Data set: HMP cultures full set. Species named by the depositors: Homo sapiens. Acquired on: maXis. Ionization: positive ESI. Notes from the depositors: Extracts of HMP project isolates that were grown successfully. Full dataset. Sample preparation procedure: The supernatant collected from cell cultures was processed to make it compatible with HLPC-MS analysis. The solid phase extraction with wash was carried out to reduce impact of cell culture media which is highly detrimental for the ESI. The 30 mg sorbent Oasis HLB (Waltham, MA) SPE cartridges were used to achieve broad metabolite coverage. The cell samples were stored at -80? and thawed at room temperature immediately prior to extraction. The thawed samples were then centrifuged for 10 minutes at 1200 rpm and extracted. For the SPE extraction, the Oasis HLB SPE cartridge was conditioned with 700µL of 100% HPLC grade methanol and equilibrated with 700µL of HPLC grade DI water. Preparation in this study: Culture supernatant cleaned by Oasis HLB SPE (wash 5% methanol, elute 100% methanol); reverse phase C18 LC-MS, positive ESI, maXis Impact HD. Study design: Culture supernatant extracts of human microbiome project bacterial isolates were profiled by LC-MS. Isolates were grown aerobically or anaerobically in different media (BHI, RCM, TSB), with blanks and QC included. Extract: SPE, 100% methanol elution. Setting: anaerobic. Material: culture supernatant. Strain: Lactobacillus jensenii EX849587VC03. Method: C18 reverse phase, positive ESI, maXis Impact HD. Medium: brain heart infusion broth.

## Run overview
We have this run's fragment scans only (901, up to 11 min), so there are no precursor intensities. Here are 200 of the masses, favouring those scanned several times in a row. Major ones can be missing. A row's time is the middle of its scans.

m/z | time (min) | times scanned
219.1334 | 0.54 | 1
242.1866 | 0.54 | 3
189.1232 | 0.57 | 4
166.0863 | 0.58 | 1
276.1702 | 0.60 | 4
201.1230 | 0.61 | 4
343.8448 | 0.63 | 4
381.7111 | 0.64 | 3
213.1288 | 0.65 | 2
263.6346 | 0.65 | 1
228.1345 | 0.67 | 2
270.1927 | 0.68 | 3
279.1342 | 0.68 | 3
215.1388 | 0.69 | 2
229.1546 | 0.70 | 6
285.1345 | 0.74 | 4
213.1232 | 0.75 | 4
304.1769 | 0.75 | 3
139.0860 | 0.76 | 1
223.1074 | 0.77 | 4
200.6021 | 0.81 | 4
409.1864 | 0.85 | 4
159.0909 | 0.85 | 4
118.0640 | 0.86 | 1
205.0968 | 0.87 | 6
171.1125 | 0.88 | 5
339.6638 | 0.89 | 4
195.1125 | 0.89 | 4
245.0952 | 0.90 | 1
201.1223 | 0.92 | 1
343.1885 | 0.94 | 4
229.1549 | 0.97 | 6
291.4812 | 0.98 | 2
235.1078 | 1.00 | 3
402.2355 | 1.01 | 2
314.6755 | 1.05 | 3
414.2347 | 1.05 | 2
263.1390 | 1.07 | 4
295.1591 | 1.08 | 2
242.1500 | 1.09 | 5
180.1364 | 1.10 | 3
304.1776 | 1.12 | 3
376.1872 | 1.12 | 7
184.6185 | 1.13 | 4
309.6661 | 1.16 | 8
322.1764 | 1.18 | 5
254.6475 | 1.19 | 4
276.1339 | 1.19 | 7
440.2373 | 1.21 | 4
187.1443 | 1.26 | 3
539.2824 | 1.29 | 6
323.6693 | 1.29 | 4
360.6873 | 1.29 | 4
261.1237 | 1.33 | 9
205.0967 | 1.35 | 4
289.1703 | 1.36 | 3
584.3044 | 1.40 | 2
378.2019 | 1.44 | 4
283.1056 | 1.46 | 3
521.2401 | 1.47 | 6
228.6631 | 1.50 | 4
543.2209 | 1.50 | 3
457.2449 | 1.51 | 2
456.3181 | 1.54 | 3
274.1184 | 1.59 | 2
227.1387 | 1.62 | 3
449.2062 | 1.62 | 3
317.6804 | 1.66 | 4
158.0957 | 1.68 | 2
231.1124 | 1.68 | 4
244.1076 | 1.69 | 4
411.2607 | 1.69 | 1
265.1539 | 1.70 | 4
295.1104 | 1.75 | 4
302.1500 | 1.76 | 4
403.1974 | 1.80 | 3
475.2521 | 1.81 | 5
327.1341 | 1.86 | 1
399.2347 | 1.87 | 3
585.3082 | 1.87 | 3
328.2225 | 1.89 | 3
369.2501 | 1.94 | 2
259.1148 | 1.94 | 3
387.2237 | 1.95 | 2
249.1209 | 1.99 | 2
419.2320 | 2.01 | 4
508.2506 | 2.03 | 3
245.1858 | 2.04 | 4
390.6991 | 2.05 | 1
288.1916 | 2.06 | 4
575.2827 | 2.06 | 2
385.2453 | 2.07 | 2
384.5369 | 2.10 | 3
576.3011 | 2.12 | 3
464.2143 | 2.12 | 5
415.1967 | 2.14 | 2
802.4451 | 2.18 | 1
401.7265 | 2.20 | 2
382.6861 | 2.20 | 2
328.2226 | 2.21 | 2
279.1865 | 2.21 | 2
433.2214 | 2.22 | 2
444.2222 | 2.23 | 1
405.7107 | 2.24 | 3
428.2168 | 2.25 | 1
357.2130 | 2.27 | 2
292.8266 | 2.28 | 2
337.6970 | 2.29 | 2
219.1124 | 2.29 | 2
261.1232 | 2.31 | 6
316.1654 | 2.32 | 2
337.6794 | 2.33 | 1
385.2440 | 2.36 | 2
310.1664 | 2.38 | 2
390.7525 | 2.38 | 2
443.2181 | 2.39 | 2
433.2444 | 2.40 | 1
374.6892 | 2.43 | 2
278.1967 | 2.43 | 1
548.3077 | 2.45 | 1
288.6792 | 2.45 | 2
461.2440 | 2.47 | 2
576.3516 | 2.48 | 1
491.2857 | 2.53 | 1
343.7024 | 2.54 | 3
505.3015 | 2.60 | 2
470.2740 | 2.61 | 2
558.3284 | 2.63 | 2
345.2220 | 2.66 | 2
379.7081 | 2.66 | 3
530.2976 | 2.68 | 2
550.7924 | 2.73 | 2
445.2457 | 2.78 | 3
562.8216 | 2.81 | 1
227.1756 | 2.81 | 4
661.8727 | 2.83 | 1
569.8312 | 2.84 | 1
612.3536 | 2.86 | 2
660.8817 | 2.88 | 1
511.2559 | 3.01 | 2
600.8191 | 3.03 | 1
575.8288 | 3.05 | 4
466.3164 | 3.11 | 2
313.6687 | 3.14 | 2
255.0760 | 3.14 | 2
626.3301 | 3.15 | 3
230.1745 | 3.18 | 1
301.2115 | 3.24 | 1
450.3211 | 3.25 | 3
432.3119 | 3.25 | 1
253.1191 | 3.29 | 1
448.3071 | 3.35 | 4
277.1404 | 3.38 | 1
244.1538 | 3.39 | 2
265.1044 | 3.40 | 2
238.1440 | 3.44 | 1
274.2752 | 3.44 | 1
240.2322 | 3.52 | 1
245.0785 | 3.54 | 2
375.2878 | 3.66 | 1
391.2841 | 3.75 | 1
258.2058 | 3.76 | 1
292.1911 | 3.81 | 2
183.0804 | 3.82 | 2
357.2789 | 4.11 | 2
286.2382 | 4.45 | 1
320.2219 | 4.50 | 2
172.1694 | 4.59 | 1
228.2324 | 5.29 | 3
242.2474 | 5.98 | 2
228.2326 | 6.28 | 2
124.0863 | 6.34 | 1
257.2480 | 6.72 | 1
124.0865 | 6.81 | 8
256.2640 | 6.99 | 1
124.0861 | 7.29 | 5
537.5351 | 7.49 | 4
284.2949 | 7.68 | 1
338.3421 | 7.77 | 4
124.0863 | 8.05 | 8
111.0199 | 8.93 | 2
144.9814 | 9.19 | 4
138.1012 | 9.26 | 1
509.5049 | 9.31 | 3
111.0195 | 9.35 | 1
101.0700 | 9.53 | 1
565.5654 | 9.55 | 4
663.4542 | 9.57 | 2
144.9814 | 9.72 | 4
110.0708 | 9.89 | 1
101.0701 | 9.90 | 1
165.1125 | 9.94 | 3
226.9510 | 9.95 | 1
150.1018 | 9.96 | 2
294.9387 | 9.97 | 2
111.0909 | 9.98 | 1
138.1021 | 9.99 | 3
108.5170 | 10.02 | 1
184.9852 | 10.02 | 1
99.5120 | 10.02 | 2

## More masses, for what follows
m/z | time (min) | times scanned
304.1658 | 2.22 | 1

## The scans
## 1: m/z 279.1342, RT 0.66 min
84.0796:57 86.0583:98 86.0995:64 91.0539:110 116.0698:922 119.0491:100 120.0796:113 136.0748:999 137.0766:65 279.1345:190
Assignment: Formula C14H18N2O4, ion [M+H]+. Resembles tyrosyl-proline (NC(Cc1ccc(O)cc1)C(=O)N1CCCC1C(=O)O) but not peak for peak; possibly an isomer.
Peak formulas, by exact mass: 279.1345 precursor; 136.0748 C8H10NO+; 119.0491 C8H7O+; 116.0698 C5H10NO2+; 91.0539 C7H7+; 84.0796 C5H10N+

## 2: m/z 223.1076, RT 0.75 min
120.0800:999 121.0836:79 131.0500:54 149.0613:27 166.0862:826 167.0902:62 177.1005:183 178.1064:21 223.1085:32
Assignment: Level 2: Glycyl-L-phenylalanine | C11H14N2O3 | [M+H]+ | O=C(O)C(Cc1ccccc1)NC(=O)CN. Compound class: Organic acids and derivatives > Carboxylic acids and derivatives.
Peak formulas, by exact mass: 223.1085 precursor; 177.1005 C10H13N2O+ (loss of CH2O2); 166.0862 C9H12NO2+ (piece *NC(Cc1ccccc1)C(=O)O)

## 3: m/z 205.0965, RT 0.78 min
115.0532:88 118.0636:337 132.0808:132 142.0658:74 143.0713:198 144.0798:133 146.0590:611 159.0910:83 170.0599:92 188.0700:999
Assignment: [M+H]+, C11H12N2O2, NC(Cc1c[nH]c2ccccc12)C(=O)O, Tryptophan [level 2] No standard was run, so an isomer is possible.
Peak formulas, by exact mass: 188.0700 C11H10NO2+ (loss of NH3); 170.0599 C11H8NO+ (loss of H2O + NH3); 159.0910 C10H11N2+ tryptophan immonium; 146.0590 C9H8NO+ (loss of C2H5NO); 144.0798 C10H10N+ (loss of CH3NO2); 143.0713 C10H9N+•; 142.0658 C10H8N+ (loss of CH5NO2); 132.0808 C9H10N+ (piece *Cc1c[nH]c2ccccc12); 118.0636 C8H8N+ (piece *c1c[nH]c2ccccc12); 115.0532 C9H7+ (loss of C2H6N2O2)

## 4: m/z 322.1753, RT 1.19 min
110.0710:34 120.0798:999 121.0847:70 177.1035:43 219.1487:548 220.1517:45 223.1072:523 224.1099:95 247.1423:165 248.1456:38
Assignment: [M+H]+ of C16H23N3O4; probably Val-Phe-Gly, CC(C)C(N)C(=O)NC(Cc1ccccc1)C(=O)NCC(=O)O or a near isomer. Estimated probability 0.78. Likely class: Polypeptides.
Peak formulas, by exact mass: 247.1423 C14H19N2O2+ (loss of C2H5NO2); 223.1072 C11H15N2O3+ (loss of C5H9NO); 219.1487 C13H19N2O+

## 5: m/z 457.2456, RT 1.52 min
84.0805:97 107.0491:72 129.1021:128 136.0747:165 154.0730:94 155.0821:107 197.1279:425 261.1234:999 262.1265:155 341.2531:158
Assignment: Tentatively Mabetailiamide, CC(C)C1NC(=O)C2CCCN2C(=O)C(Cc2ccc(O)cc2)NC(=O)C2CCCN2C1=O or a related isomer (C24H32N4O5, [M+H]+). Estimated probability 0.53.
Peak formulas, by exact mass: 261.1234 C14H17N2O3+; 197.1279 C10H17N2O2+; 155.0821 C7H11N2O2+; 136.0747 C8H10NO+; 129.1021 C6H13N2O+; 107.0491 C7H7O+; 84.0805 C5H10N+

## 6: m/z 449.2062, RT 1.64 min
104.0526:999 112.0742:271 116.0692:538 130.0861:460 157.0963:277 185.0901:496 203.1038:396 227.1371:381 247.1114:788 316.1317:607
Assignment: [M+H]+ of C18H32N4O7S; probably CSCCC(NC(=O)C(NC(=O)C(N)C(C)O)C(C)O)C(=O)N1CCCC1C(=O)O or a near isomer. Estimated probability 0.75. Likely class: Carboxylic acids and derivatives.
Peak formulas, by exact mass: 316.1317 C13H22N3O4S+; 247.1114 C10H19N2O3S+; 227.1371 C11H19N2O3+; 203.1038 C11H13N3O+•; 185.0901 C8H13N2O3+; 157.0963 C7H13N2O2+; 130.0861 C6H12NO2+; 104.0526 C4H10NS+

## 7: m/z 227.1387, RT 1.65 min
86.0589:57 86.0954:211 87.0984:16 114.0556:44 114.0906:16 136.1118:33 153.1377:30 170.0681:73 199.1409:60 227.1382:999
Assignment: [M+H]+ of C11H18N2O3. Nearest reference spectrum cyclo(L-Leu-L-4-Hyp), OC1CC2C(=O)NC(CC(C)C)C(=O)N2C1; the fit is partial, so an isomer is as likely.
Peak formulas, by exact mass: 227.1382 precursor; 153.1377 C9H17N2+ (loss of C2H2O3); 136.1118 C9H14N+ (loss of C2H5NO3); 114.0906 C6H12NO+; 114.0556 C5H8NO2+; 86.0954 C5H12N+; 86.0589 C4H8NO+

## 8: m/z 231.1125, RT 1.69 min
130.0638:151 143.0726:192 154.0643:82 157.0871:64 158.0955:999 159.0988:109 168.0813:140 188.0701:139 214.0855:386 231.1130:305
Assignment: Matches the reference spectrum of Tetrahydroharman-3-carboxylic acid. Formula C13H14N2O2, ion [M+H]+, structure CC1NC(C(=O)O)Cc2c1[nH]c1ccccc21.
Peak formulas, by exact mass: 231.1130 precursor; 214.0855 C13H12NO2+ (loss of NH3); 188.0701 C11H10NO2+ (loss of C2H5N); 168.0813 C12H10N+ (loss of CH5NO2); 158.0955 C11H12N+ (loss of C2H3NO2); 154.0643 C11H8N+ (loss of C2H7NO2); 143.0726 C10H9N+•; 130.0638 C9H8N+ indolylmethyl (quinolinium)

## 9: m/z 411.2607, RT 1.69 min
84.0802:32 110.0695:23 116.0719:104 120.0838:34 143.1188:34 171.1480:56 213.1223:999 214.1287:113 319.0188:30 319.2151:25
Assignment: [M+H]+ of C20H34N4O5; probably CC(C)C(N)C(=O)NC(C(=O)N1CCCC1C(=O)N1CCCC1C(=O)O)C(C)C or a near isomer. Estimated probability 0.74. Likely class: Polypeptides.
Peak formulas, by exact mass: 213.1223 C10H17N2O3+; 171.1480 C9H19N2O+

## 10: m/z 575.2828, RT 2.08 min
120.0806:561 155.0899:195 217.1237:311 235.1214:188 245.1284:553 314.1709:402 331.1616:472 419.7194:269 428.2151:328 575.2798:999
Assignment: [M+H]+ of C27H38N6O8; probably NC(=O)CCC(NC(=O)C1CCCN1C(=O)C1CCCN1C(=O)C(N)Cc1ccccc1)C(=O)NC(CO)C(=O)O or a near isomer. Estimated probability 0.72. Likely class: Polypeptides.
Peak formulas, by exact mass: 575.2798 precursor; 314.1709 C14H24N3O5+; 245.1284 C14H17N2O2+; 235.1214 C16H15N2+

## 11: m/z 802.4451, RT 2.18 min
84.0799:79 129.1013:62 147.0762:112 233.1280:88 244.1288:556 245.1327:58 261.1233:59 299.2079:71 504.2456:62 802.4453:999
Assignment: Tentatively CC(NC(=O)C(N)CCCCN)C(=O)NC(C(=O)N1CCCC1C(=O)NC(Cc1ccc(O)cc1)C(=O)N1CCCC1C(=O)NC(CCC(N)=O)C(=O)O)C(C)C or a related isomer (C38H59N9O10, [M+H]+). Estimated probability 0.55. Likely class: Carboxylic acids and derivatives.
Peak formulas, by exact mass: 802.4453 precursor; 299.2079 C14H27N4O3+; 261.1233 C14H17N2O3+; 233.1280 C13H17N2O2+; 147.0762 C5H11N2O3+; 129.1013 C6H13N2O+; 84.0799 C5H10N+

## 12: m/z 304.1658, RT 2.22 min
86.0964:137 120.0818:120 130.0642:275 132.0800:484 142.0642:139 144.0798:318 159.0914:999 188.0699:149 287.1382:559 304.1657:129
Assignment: Tentatively tryptophylvaline, CC(C)C(NC(=O)C(N)Cc1c[nH]c2ccccc12)C(=O)O or a related isomer (C16H21N3O3, [M+H]+). Estimated probability 0.55.
Peak formulas, by exact mass: 304.1657 precursor; 287.1382 C16H19N2O3+ (loss of NH3); 188.0699 C11H10NO2+; 159.0914 C10H11N2+; 144.0798 C10H10N+; 142.0642 C10H8N+; 132.0800 C9H10N+; 130.0642 C9H8N+; 86.0964 C5H12N+

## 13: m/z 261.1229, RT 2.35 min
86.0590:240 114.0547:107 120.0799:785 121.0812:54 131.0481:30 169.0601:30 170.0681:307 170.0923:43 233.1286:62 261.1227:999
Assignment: [M+H]+ of C14H16N2O3. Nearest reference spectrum cyclo(Phe-4-Hyp), O=C1NC(Cc2ccccc2)C(=O)N2CC(O)CC12; the fit is partial, so an isomer is as likely.
Peak formulas, by exact mass: 261.1227 precursor; 233.1286 C13H17N2O2+ (loss of CO); 170.0681 C7H10N2O3+•; 131.0481 C9H7O+; 114.0547 C5H8NO2+

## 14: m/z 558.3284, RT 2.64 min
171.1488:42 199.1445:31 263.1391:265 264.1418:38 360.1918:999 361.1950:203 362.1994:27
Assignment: [M+H]+ of C29H43N5O6; probably CC(C)C(N)C(=O)NC(C(=O)N1CCCC1C(=O)N1CCCC1C(=O)NC(Cc1ccccc1)C(=O)O)C(C)C or a near isomer. Estimated probability 0.78. Likely class: Polypeptides.
Peak formulas, by exact mass: 360.1918 C19H26N3O4+; 263.1391 C14H19N2O3+; 171.1488 C9H19N2O+

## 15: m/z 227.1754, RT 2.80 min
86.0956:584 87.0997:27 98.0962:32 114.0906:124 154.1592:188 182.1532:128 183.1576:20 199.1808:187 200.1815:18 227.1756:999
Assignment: Tentatively Cyclo(L-leucyl-leucyl), CC(C)CC1NC(=O)C(CC(C)C)NC1=O or a related isomer (C12H22N2O2, [M+H]+). Estimated probability 0.52. Likely class: Carboxylic acids and derivatives.
Peak formulas, by exact mass: 227.1756 precursor; 199.1808 C11H23N2O+ (loss of CO); 182.1532 C11H20NO+ (loss of CH3NO); 154.1592 C10H20N+ (loss of C2H3NO2); 114.0906 C6H12NO+; 98.0962 C6H12N+; 86.0956 C5H12N+

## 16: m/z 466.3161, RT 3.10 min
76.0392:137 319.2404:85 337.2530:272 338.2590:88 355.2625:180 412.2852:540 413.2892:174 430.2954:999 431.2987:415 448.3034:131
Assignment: Tentative: glycohyocholic acid (C26H43NO6, [M+H]+), CC(CCC(=O)NCC(=O)O)C1CCC2C3C(O)C(O)C4CC(O)CCC4(C)C3CCC12C, or a close isomer.
Peak formulas, by exact mass: 448.3034 C26H42NO5+ (loss of H2O); 430.2954 C26H40NO4+ (loss of 2 H2O); 412.2852 C26H38NO3+ (loss of 3 H2O); 355.2625 C24H35O2+; 337.2530 C24H33O+; 319.2404 C24H31+; 76.0392 C2H6NO2+

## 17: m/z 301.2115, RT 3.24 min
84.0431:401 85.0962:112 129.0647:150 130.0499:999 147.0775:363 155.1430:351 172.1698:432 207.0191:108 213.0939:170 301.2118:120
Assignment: [M+H]+ of C15H28N2O4; probably Gln-C10:0, CCCCCCCCCC(=O)NC(CCC(N)=O)C(=O)O or a near isomer. Estimated probability 0.75. Likely class: Carboxylic acids and derivatives.
Peak formulas, by exact mass: 301.2118 precursor; 172.1698 C10H22NO+; 155.1430 C10H19O+; 130.0499 C5H8NO3+; 129.0647 C5H9N2O2+; 84.0431 C4H6NO+
Ranked candidates for C15H28N2O4 [M+H]+: Gln-C10:0, CCCCCCCCCC(=O)NC(CCC(N)=O)C(=O)O 0.21; other 0.79

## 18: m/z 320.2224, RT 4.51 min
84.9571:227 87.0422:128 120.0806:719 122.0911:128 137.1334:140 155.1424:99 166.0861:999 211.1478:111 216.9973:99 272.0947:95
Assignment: [M+H]+ of C19H29NO3; probably Phe-C10:0, CCCCCCCCCC(=O)NC(Cc1ccccc1)C(=O)O or a near isomer. Estimated probability 0.78. Likely class: Carboxylic acids and derivatives.
Peak formulas, by exact mass: 211.1478 C16H19+; 166.0861 C9H12NO2+; 155.1424 C10H19O+
Ranked candidates for C19H29NO3 [M+H]+: Phe-C10:0, CCCCCCCCCC(=O)NC(Cc1ccccc1)C(=O)O 0.38; 2-(3,7-dimethyloctanoylamino)-3-phenylpropanoic acid, CC(C)CCCC(C)CC(=O)NC(Cc1ccccc1)C(=O)O 0.13; other 0.49

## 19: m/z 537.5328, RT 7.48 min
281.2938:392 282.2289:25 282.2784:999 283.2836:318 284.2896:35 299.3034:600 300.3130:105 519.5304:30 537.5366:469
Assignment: Tentatively N-[2-(hexadecanoylamino)ethyl]hexadecanamide, CCCCCCCCCCCCCCCC(=O)NCCNC(=O)CCCCCCCCCCCCCCC or a related isomer (C34H68N2O2, [M+H]+). Estimated probability 0.67.
Peak formulas, by exact mass: 299.3034 C18H39N2O+; 282.2784 C18H36NO+; 281.2938 C18H37N2+

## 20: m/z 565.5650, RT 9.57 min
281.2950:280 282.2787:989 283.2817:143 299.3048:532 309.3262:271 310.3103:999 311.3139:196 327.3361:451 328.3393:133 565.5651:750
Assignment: [M+H]+ of C36H72N2O2; probably N-[2-(hexadecanoylamino)ethyl]octadecanamide, CCCCCCCCCCCCCCCCCC(=O)NCCNC(=O)CCCCCCCCCCCCCCC or a near isomer. Estimated probability 0.73. Likely class: Fatty Acyls.
Peak formulas, by exact mass: 565.5651 precursor; 327.3361 C20H43N2O+; 310.3103 C20H40NO+; 309.3262 C20H41N2+; 299.3048 C18H39N2O+; 282.2787 C18H36NO+; 281.2950 C18H37N2+

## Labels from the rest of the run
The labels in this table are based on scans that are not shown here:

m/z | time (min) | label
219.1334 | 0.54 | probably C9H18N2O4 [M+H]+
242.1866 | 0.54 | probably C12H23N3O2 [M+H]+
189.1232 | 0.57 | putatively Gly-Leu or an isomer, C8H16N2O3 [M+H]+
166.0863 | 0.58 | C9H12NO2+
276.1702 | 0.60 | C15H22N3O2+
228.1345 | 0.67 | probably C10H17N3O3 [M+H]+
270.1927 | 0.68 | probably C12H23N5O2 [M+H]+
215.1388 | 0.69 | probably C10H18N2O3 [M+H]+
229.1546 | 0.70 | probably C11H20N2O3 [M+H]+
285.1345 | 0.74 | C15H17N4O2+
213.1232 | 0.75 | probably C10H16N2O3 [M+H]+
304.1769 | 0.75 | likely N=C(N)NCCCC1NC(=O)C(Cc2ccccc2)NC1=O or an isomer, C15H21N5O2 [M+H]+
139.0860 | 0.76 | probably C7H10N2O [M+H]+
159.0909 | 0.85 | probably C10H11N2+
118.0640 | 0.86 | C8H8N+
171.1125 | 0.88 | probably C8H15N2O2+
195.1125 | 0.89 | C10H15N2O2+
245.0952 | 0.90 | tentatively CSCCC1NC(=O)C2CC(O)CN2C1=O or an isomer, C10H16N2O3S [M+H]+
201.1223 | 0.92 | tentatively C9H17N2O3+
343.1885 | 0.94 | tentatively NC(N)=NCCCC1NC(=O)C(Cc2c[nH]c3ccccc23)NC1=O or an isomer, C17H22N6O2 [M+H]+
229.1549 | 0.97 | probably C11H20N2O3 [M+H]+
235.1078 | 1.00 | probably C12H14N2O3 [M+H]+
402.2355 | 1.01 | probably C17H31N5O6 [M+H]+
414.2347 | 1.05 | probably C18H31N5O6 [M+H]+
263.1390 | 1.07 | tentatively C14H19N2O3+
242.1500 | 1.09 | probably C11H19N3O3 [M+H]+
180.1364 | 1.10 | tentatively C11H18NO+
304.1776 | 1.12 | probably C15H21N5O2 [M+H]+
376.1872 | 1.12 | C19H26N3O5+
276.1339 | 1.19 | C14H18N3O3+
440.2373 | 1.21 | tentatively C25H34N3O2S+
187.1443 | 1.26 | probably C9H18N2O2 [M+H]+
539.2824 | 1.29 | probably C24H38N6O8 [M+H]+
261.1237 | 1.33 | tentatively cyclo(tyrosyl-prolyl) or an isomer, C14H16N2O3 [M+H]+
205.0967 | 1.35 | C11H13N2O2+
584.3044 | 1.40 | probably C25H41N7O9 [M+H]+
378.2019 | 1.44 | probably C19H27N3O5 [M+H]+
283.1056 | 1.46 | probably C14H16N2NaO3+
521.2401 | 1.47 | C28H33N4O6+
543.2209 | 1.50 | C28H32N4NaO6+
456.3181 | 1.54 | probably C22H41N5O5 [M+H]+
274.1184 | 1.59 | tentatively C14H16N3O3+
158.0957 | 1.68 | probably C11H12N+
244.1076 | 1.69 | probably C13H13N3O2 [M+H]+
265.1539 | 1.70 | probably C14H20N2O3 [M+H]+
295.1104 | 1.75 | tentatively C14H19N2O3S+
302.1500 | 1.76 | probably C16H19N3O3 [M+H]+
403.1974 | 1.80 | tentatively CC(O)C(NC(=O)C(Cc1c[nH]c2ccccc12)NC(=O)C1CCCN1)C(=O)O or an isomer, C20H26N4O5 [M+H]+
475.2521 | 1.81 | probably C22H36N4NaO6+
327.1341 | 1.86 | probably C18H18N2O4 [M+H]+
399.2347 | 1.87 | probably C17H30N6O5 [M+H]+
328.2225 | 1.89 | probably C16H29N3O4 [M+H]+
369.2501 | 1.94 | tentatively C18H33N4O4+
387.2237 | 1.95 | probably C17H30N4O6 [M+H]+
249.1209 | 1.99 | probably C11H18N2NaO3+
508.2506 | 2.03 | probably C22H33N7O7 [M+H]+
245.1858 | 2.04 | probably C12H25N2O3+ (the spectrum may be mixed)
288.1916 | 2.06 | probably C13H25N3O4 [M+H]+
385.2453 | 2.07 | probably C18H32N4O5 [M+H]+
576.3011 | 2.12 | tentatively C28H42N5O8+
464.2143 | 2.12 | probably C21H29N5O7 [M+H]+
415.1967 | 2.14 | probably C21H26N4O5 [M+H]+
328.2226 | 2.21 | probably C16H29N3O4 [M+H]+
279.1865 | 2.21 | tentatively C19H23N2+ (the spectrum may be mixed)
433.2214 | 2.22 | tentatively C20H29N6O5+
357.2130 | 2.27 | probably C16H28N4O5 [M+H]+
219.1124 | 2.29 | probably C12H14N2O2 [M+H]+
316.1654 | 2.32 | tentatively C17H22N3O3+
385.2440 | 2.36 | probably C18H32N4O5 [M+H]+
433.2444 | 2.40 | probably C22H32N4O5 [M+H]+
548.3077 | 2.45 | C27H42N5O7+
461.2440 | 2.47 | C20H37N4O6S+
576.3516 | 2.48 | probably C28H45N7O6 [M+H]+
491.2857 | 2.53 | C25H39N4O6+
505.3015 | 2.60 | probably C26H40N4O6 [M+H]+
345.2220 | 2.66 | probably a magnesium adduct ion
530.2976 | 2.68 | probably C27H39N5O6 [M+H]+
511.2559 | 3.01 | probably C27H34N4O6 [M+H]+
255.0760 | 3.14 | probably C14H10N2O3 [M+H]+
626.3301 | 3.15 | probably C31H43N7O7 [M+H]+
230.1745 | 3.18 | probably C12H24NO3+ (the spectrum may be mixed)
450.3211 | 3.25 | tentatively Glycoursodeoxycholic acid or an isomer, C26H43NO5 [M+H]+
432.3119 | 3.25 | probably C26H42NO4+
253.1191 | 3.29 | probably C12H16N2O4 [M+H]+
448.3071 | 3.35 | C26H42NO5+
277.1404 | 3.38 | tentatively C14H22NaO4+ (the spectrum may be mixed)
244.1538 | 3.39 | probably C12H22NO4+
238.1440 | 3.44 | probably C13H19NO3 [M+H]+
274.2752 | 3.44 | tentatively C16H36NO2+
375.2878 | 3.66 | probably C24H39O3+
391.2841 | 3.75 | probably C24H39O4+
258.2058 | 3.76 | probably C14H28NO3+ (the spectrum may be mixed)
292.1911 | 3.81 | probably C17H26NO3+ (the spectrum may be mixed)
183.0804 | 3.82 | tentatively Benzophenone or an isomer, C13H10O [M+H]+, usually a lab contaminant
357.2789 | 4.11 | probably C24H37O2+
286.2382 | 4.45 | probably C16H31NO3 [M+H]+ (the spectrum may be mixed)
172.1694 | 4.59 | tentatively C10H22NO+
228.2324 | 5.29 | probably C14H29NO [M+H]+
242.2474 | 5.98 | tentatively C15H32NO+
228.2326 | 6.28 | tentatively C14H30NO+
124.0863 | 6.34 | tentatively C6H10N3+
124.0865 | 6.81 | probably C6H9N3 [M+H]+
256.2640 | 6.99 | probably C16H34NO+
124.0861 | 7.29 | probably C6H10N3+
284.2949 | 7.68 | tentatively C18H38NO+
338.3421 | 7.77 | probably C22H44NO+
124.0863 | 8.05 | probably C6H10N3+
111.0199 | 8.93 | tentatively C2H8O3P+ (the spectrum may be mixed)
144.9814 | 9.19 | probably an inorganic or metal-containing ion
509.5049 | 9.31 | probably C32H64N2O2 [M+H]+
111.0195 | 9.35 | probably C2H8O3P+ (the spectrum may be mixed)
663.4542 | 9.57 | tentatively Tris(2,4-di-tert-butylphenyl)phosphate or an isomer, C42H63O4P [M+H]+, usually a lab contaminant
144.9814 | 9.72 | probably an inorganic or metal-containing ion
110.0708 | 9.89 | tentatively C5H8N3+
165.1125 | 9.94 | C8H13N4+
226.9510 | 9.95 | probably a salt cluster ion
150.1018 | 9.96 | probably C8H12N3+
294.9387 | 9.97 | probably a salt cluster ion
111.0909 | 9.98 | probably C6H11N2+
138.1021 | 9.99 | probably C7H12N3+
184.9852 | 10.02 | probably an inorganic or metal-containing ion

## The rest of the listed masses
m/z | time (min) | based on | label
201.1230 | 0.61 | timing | probably [M+H-H2O]+ of the molecule that gives 219.1334 (C9H18N2O4)
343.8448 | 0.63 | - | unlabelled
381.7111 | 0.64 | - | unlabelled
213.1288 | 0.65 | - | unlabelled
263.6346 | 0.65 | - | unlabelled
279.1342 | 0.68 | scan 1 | tentatively tyrosyl-proline or an isomer, C14H18N2O4 [M+H]+
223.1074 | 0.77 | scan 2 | putatively Glycyl-L-phenylalanine, C11H14N2O3 [M+H]+
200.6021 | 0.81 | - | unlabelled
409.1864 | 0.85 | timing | probably [2M+H]+ of the molecule that gives 205.0968 (putatively Tryptophan)
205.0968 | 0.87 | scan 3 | putatively Tryptophan, C11H12N2O2 [M+H]+
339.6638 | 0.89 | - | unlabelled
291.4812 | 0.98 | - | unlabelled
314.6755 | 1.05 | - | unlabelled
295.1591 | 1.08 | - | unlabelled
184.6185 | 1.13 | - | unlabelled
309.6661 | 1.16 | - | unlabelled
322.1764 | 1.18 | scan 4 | likely Val-Phe-Gly or an isomer, C16H23N3O4 [M+H]+
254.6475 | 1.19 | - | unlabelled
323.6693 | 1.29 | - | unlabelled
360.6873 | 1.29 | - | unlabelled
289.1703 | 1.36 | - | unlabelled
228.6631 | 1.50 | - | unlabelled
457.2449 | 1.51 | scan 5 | tentatively Mabetailiamide or an isomer, C24H32N4O5 [M+H]+
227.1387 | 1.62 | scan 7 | tentatively cyclo(L-Leu-L-4-Hyp) or an isomer, C11H18N2O3 [M+H]+
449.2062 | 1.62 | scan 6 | likely CSCCC(NC(=O)C(NC(=O)C(N)C(C)O)C(C)O)C(=O)N1CCCC1C(=O)O or an isomer, C18H32N4O7S [M+H]+
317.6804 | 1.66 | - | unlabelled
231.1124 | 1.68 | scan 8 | putatively Tetrahydroharman-3-carboxylic acid, C13H14N2O2 [M+H]+
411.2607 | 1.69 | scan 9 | likely CC(C)C(N)C(=O)NC(C(=O)N1CCCC1C(=O)N1CCCC1C(=O)O)C(C)C or an isomer, C20H34N4O5 [M+H]+
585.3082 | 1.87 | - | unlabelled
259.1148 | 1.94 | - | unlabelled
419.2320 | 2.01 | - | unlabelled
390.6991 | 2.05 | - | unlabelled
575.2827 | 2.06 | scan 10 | likely NC(=O)CCC(NC(=O)C1CCCN1C(=O)C1CCCN1C(=O)C(N)Cc1ccccc1)C(=O)NC(CO)C(=O)O or an isomer, C27H38N6O8 [M+H]+
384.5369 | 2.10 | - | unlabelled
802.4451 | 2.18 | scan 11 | tentatively CC(NC(=O)C(N)CCCCN)C(=O)NC(C(=O)N1CCCC1C(=O)NC(Cc1ccc(O)cc1)C(=O)N1CCCC1C(=O)NC(CCC(N)=O)C(=O)O)C(C)C or an isomer, C38H59N9O10 [M+H]+
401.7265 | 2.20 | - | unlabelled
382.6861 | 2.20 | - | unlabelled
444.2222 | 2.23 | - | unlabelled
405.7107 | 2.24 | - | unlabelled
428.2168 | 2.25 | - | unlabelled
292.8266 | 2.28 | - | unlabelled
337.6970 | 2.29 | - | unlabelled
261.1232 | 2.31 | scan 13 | tentatively cyclo(Phe-4-Hyp) or an isomer, C14H16N2O3 [M+H]+
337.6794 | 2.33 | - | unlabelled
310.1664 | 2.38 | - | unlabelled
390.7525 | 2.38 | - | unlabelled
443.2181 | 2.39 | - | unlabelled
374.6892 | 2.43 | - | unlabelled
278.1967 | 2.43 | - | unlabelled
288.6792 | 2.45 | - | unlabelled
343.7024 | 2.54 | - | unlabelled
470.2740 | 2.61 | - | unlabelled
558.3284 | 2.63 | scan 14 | likely CC(C)C(N)C(=O)NC(C(=O)N1CCCC1C(=O)N1CCCC1C(=O)NC(Cc1ccccc1)C(=O)O)C(C)C or an isomer, C29H43N5O6 [M+H]+
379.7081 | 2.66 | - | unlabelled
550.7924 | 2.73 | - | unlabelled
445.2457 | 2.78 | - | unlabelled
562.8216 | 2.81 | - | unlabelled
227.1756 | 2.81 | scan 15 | tentatively Cyclo(L-leucyl-leucyl) or an isomer, C12H22N2O2 [M+H]+
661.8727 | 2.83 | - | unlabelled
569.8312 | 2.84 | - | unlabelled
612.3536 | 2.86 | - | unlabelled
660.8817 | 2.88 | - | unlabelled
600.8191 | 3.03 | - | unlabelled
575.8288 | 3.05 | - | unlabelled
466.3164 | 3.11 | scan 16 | tentatively glycohyocholic acid or an isomer, C26H43NO6 [M+H]+
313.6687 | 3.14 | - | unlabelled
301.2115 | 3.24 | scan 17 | likely Gln-C10:0 or an isomer, C15H28N2O4 [M+H]+
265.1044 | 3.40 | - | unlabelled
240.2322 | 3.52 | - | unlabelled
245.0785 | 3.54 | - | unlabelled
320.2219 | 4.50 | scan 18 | likely Phe-C10:0 or an isomer, C19H29NO3 [M+H]+
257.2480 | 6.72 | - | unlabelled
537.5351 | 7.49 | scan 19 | tentatively N-[2-(hexadecanoylamino)ethyl]hexadecanamide or an isomer, C34H68N2O2 [M+H]+, usually a lab contaminant
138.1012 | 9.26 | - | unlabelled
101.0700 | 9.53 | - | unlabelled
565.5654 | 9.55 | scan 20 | likely N-[2-(hexadecanoylamino)ethyl]octadecanamide or an isomer, C36H72N2O2 [M+H]+, usually a lab contaminant
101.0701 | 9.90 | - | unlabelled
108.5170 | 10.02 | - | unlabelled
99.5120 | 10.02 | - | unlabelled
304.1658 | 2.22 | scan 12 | tentatively tryptophylvaline or an isomer, C16H21N3O3 [M+H]+

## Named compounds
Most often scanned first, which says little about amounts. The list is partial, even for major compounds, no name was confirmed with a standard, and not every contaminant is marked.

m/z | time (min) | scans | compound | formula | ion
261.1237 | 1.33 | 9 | tentatively cyclo(tyrosyl-prolyl) or an isomer | C14H16N2O3 | [M+H]+
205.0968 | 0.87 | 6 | putatively Tryptophan | C11H12N2O2 | [M+H]+
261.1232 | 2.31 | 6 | tentatively cyclo(Phe-4-Hyp) or an isomer | C14H16N2O3 | [M+H]+
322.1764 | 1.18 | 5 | likely Val-Phe-Gly or an isomer | C16H23N3O4 | [M+H]+
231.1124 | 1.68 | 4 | putatively Tetrahydroharman-3-carboxylic acid | C13H14N2O2 | [M+H]+
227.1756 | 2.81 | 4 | tentatively Cyclo(L-leucyl-leucyl) or an isomer | C12H22N2O2 | [M+H]+
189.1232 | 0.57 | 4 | putatively Gly-Leu or an isomer | C8H16N2O3 | [M+H]+
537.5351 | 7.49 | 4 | tentatively N-[2-(hexadecanoylamino)ethyl]hexadecanamide or an isomer, usually a lab contaminant | C34H68N2O2 | [M+H]+
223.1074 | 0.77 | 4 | putatively Glycyl-L-phenylalanine | C11H14N2O3 | [M+H]+
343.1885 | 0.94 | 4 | tentatively NC(N)=NCCCC1NC(=O)C(Cc2c[nH]c3ccccc23)NC1=O or an isomer | C17H22N6O2 | [M+H]+
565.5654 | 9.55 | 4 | likely N-[2-(hexadecanoylamino)ethyl]octadecanamide or an isomer, usually a lab contaminant | C36H72N2O2 | [M+H]+
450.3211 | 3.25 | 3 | tentatively Glycoursodeoxycholic acid or an isomer | C26H43NO5 | [M+H]+
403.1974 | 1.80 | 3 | tentatively CC(O)C(NC(=O)C(Cc1c[nH]c2ccccc12)NC(=O)C1CCCN1)C(=O)O or an isomer | C20H26N4O5 | [M+H]+
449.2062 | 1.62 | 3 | likely CSCCC(NC(=O)C(NC(=O)C(N)C(C)O)C(C)O)C(=O)N1CCCC1C(=O)O or an isomer | C18H32N4O7S | [M+H]+
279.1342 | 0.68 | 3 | tentatively tyrosyl-proline or an isomer | C14H18N2O4 | [M+H]+
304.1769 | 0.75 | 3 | likely N=C(N)NCCCC1NC(=O)C(Cc2ccccc2)NC1=O or an isomer | C15H21N5O2 | [M+H]+
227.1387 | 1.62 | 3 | tentatively cyclo(L-Leu-L-4-Hyp) or an isomer | C11H18N2O3 | [M+H]+
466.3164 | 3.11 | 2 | tentatively glycohyocholic acid or an isomer | C26H43NO6 | [M+H]+
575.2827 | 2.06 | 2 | likely NC(=O)CCC(NC(=O)C1CCCN1C(=O)C1CCCN1C(=O)C(N)Cc1ccccc1)C(=O)NC(CO)C(=O)O or an isomer | C27H38N6O8 | [M+H]+
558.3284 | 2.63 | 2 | likely CC(C)C(N)C(=O)NC(C(=O)N1CCCC1C(=O)N1CCCC1C(=O)NC(Cc1ccccc1)C(=O)O)C(C)C or an isomer | C29H43N5O6 | [M+H]+
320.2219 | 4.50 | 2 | likely Phe-C10:0 or an isomer | C19H29NO3 | [M+H]+
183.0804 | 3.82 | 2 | tentatively Benzophenone or an isomer, usually a lab contaminant | C13H10O | [M+H]+
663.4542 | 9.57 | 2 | tentatively Tris(2,4-di-tert-butylphenyl)phosphate or an isomer, usually a lab contaminant | C42H63O4P | [M+H]+
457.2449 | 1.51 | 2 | tentatively Mabetailiamide or an isomer | C24H32N4O5 | [M+H]+
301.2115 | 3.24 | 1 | likely Gln-C10:0 or an isomer | C15H28N2O4 | [M+H]+
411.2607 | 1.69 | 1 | likely CC(C)C(N)C(=O)NC(C(=O)N1CCCC1C(=O)N1CCCC1C(=O)O)C(C)C or an isomer | C20H34N4O5 | [M+H]+
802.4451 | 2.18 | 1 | tentatively CC(NC(=O)C(N)CCCCN)C(=O)NC(C(=O)N1CCCC1C(=O)NC(Cc1ccc(O)cc1)C(=O)N1CCCC1C(=O)NC(CCC(N)=O)C(=O)O)C(C)C or an isomer | C38H59N9O10 | [M+H]+
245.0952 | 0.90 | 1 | tentatively CSCCC1NC(=O)C2CC(O)CN2C1=O or an isomer | C10H16N2O3S | [M+H]+
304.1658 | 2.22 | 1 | tentatively tryptophylvaline or an isomer | C16H21N3O3 | [M+H]+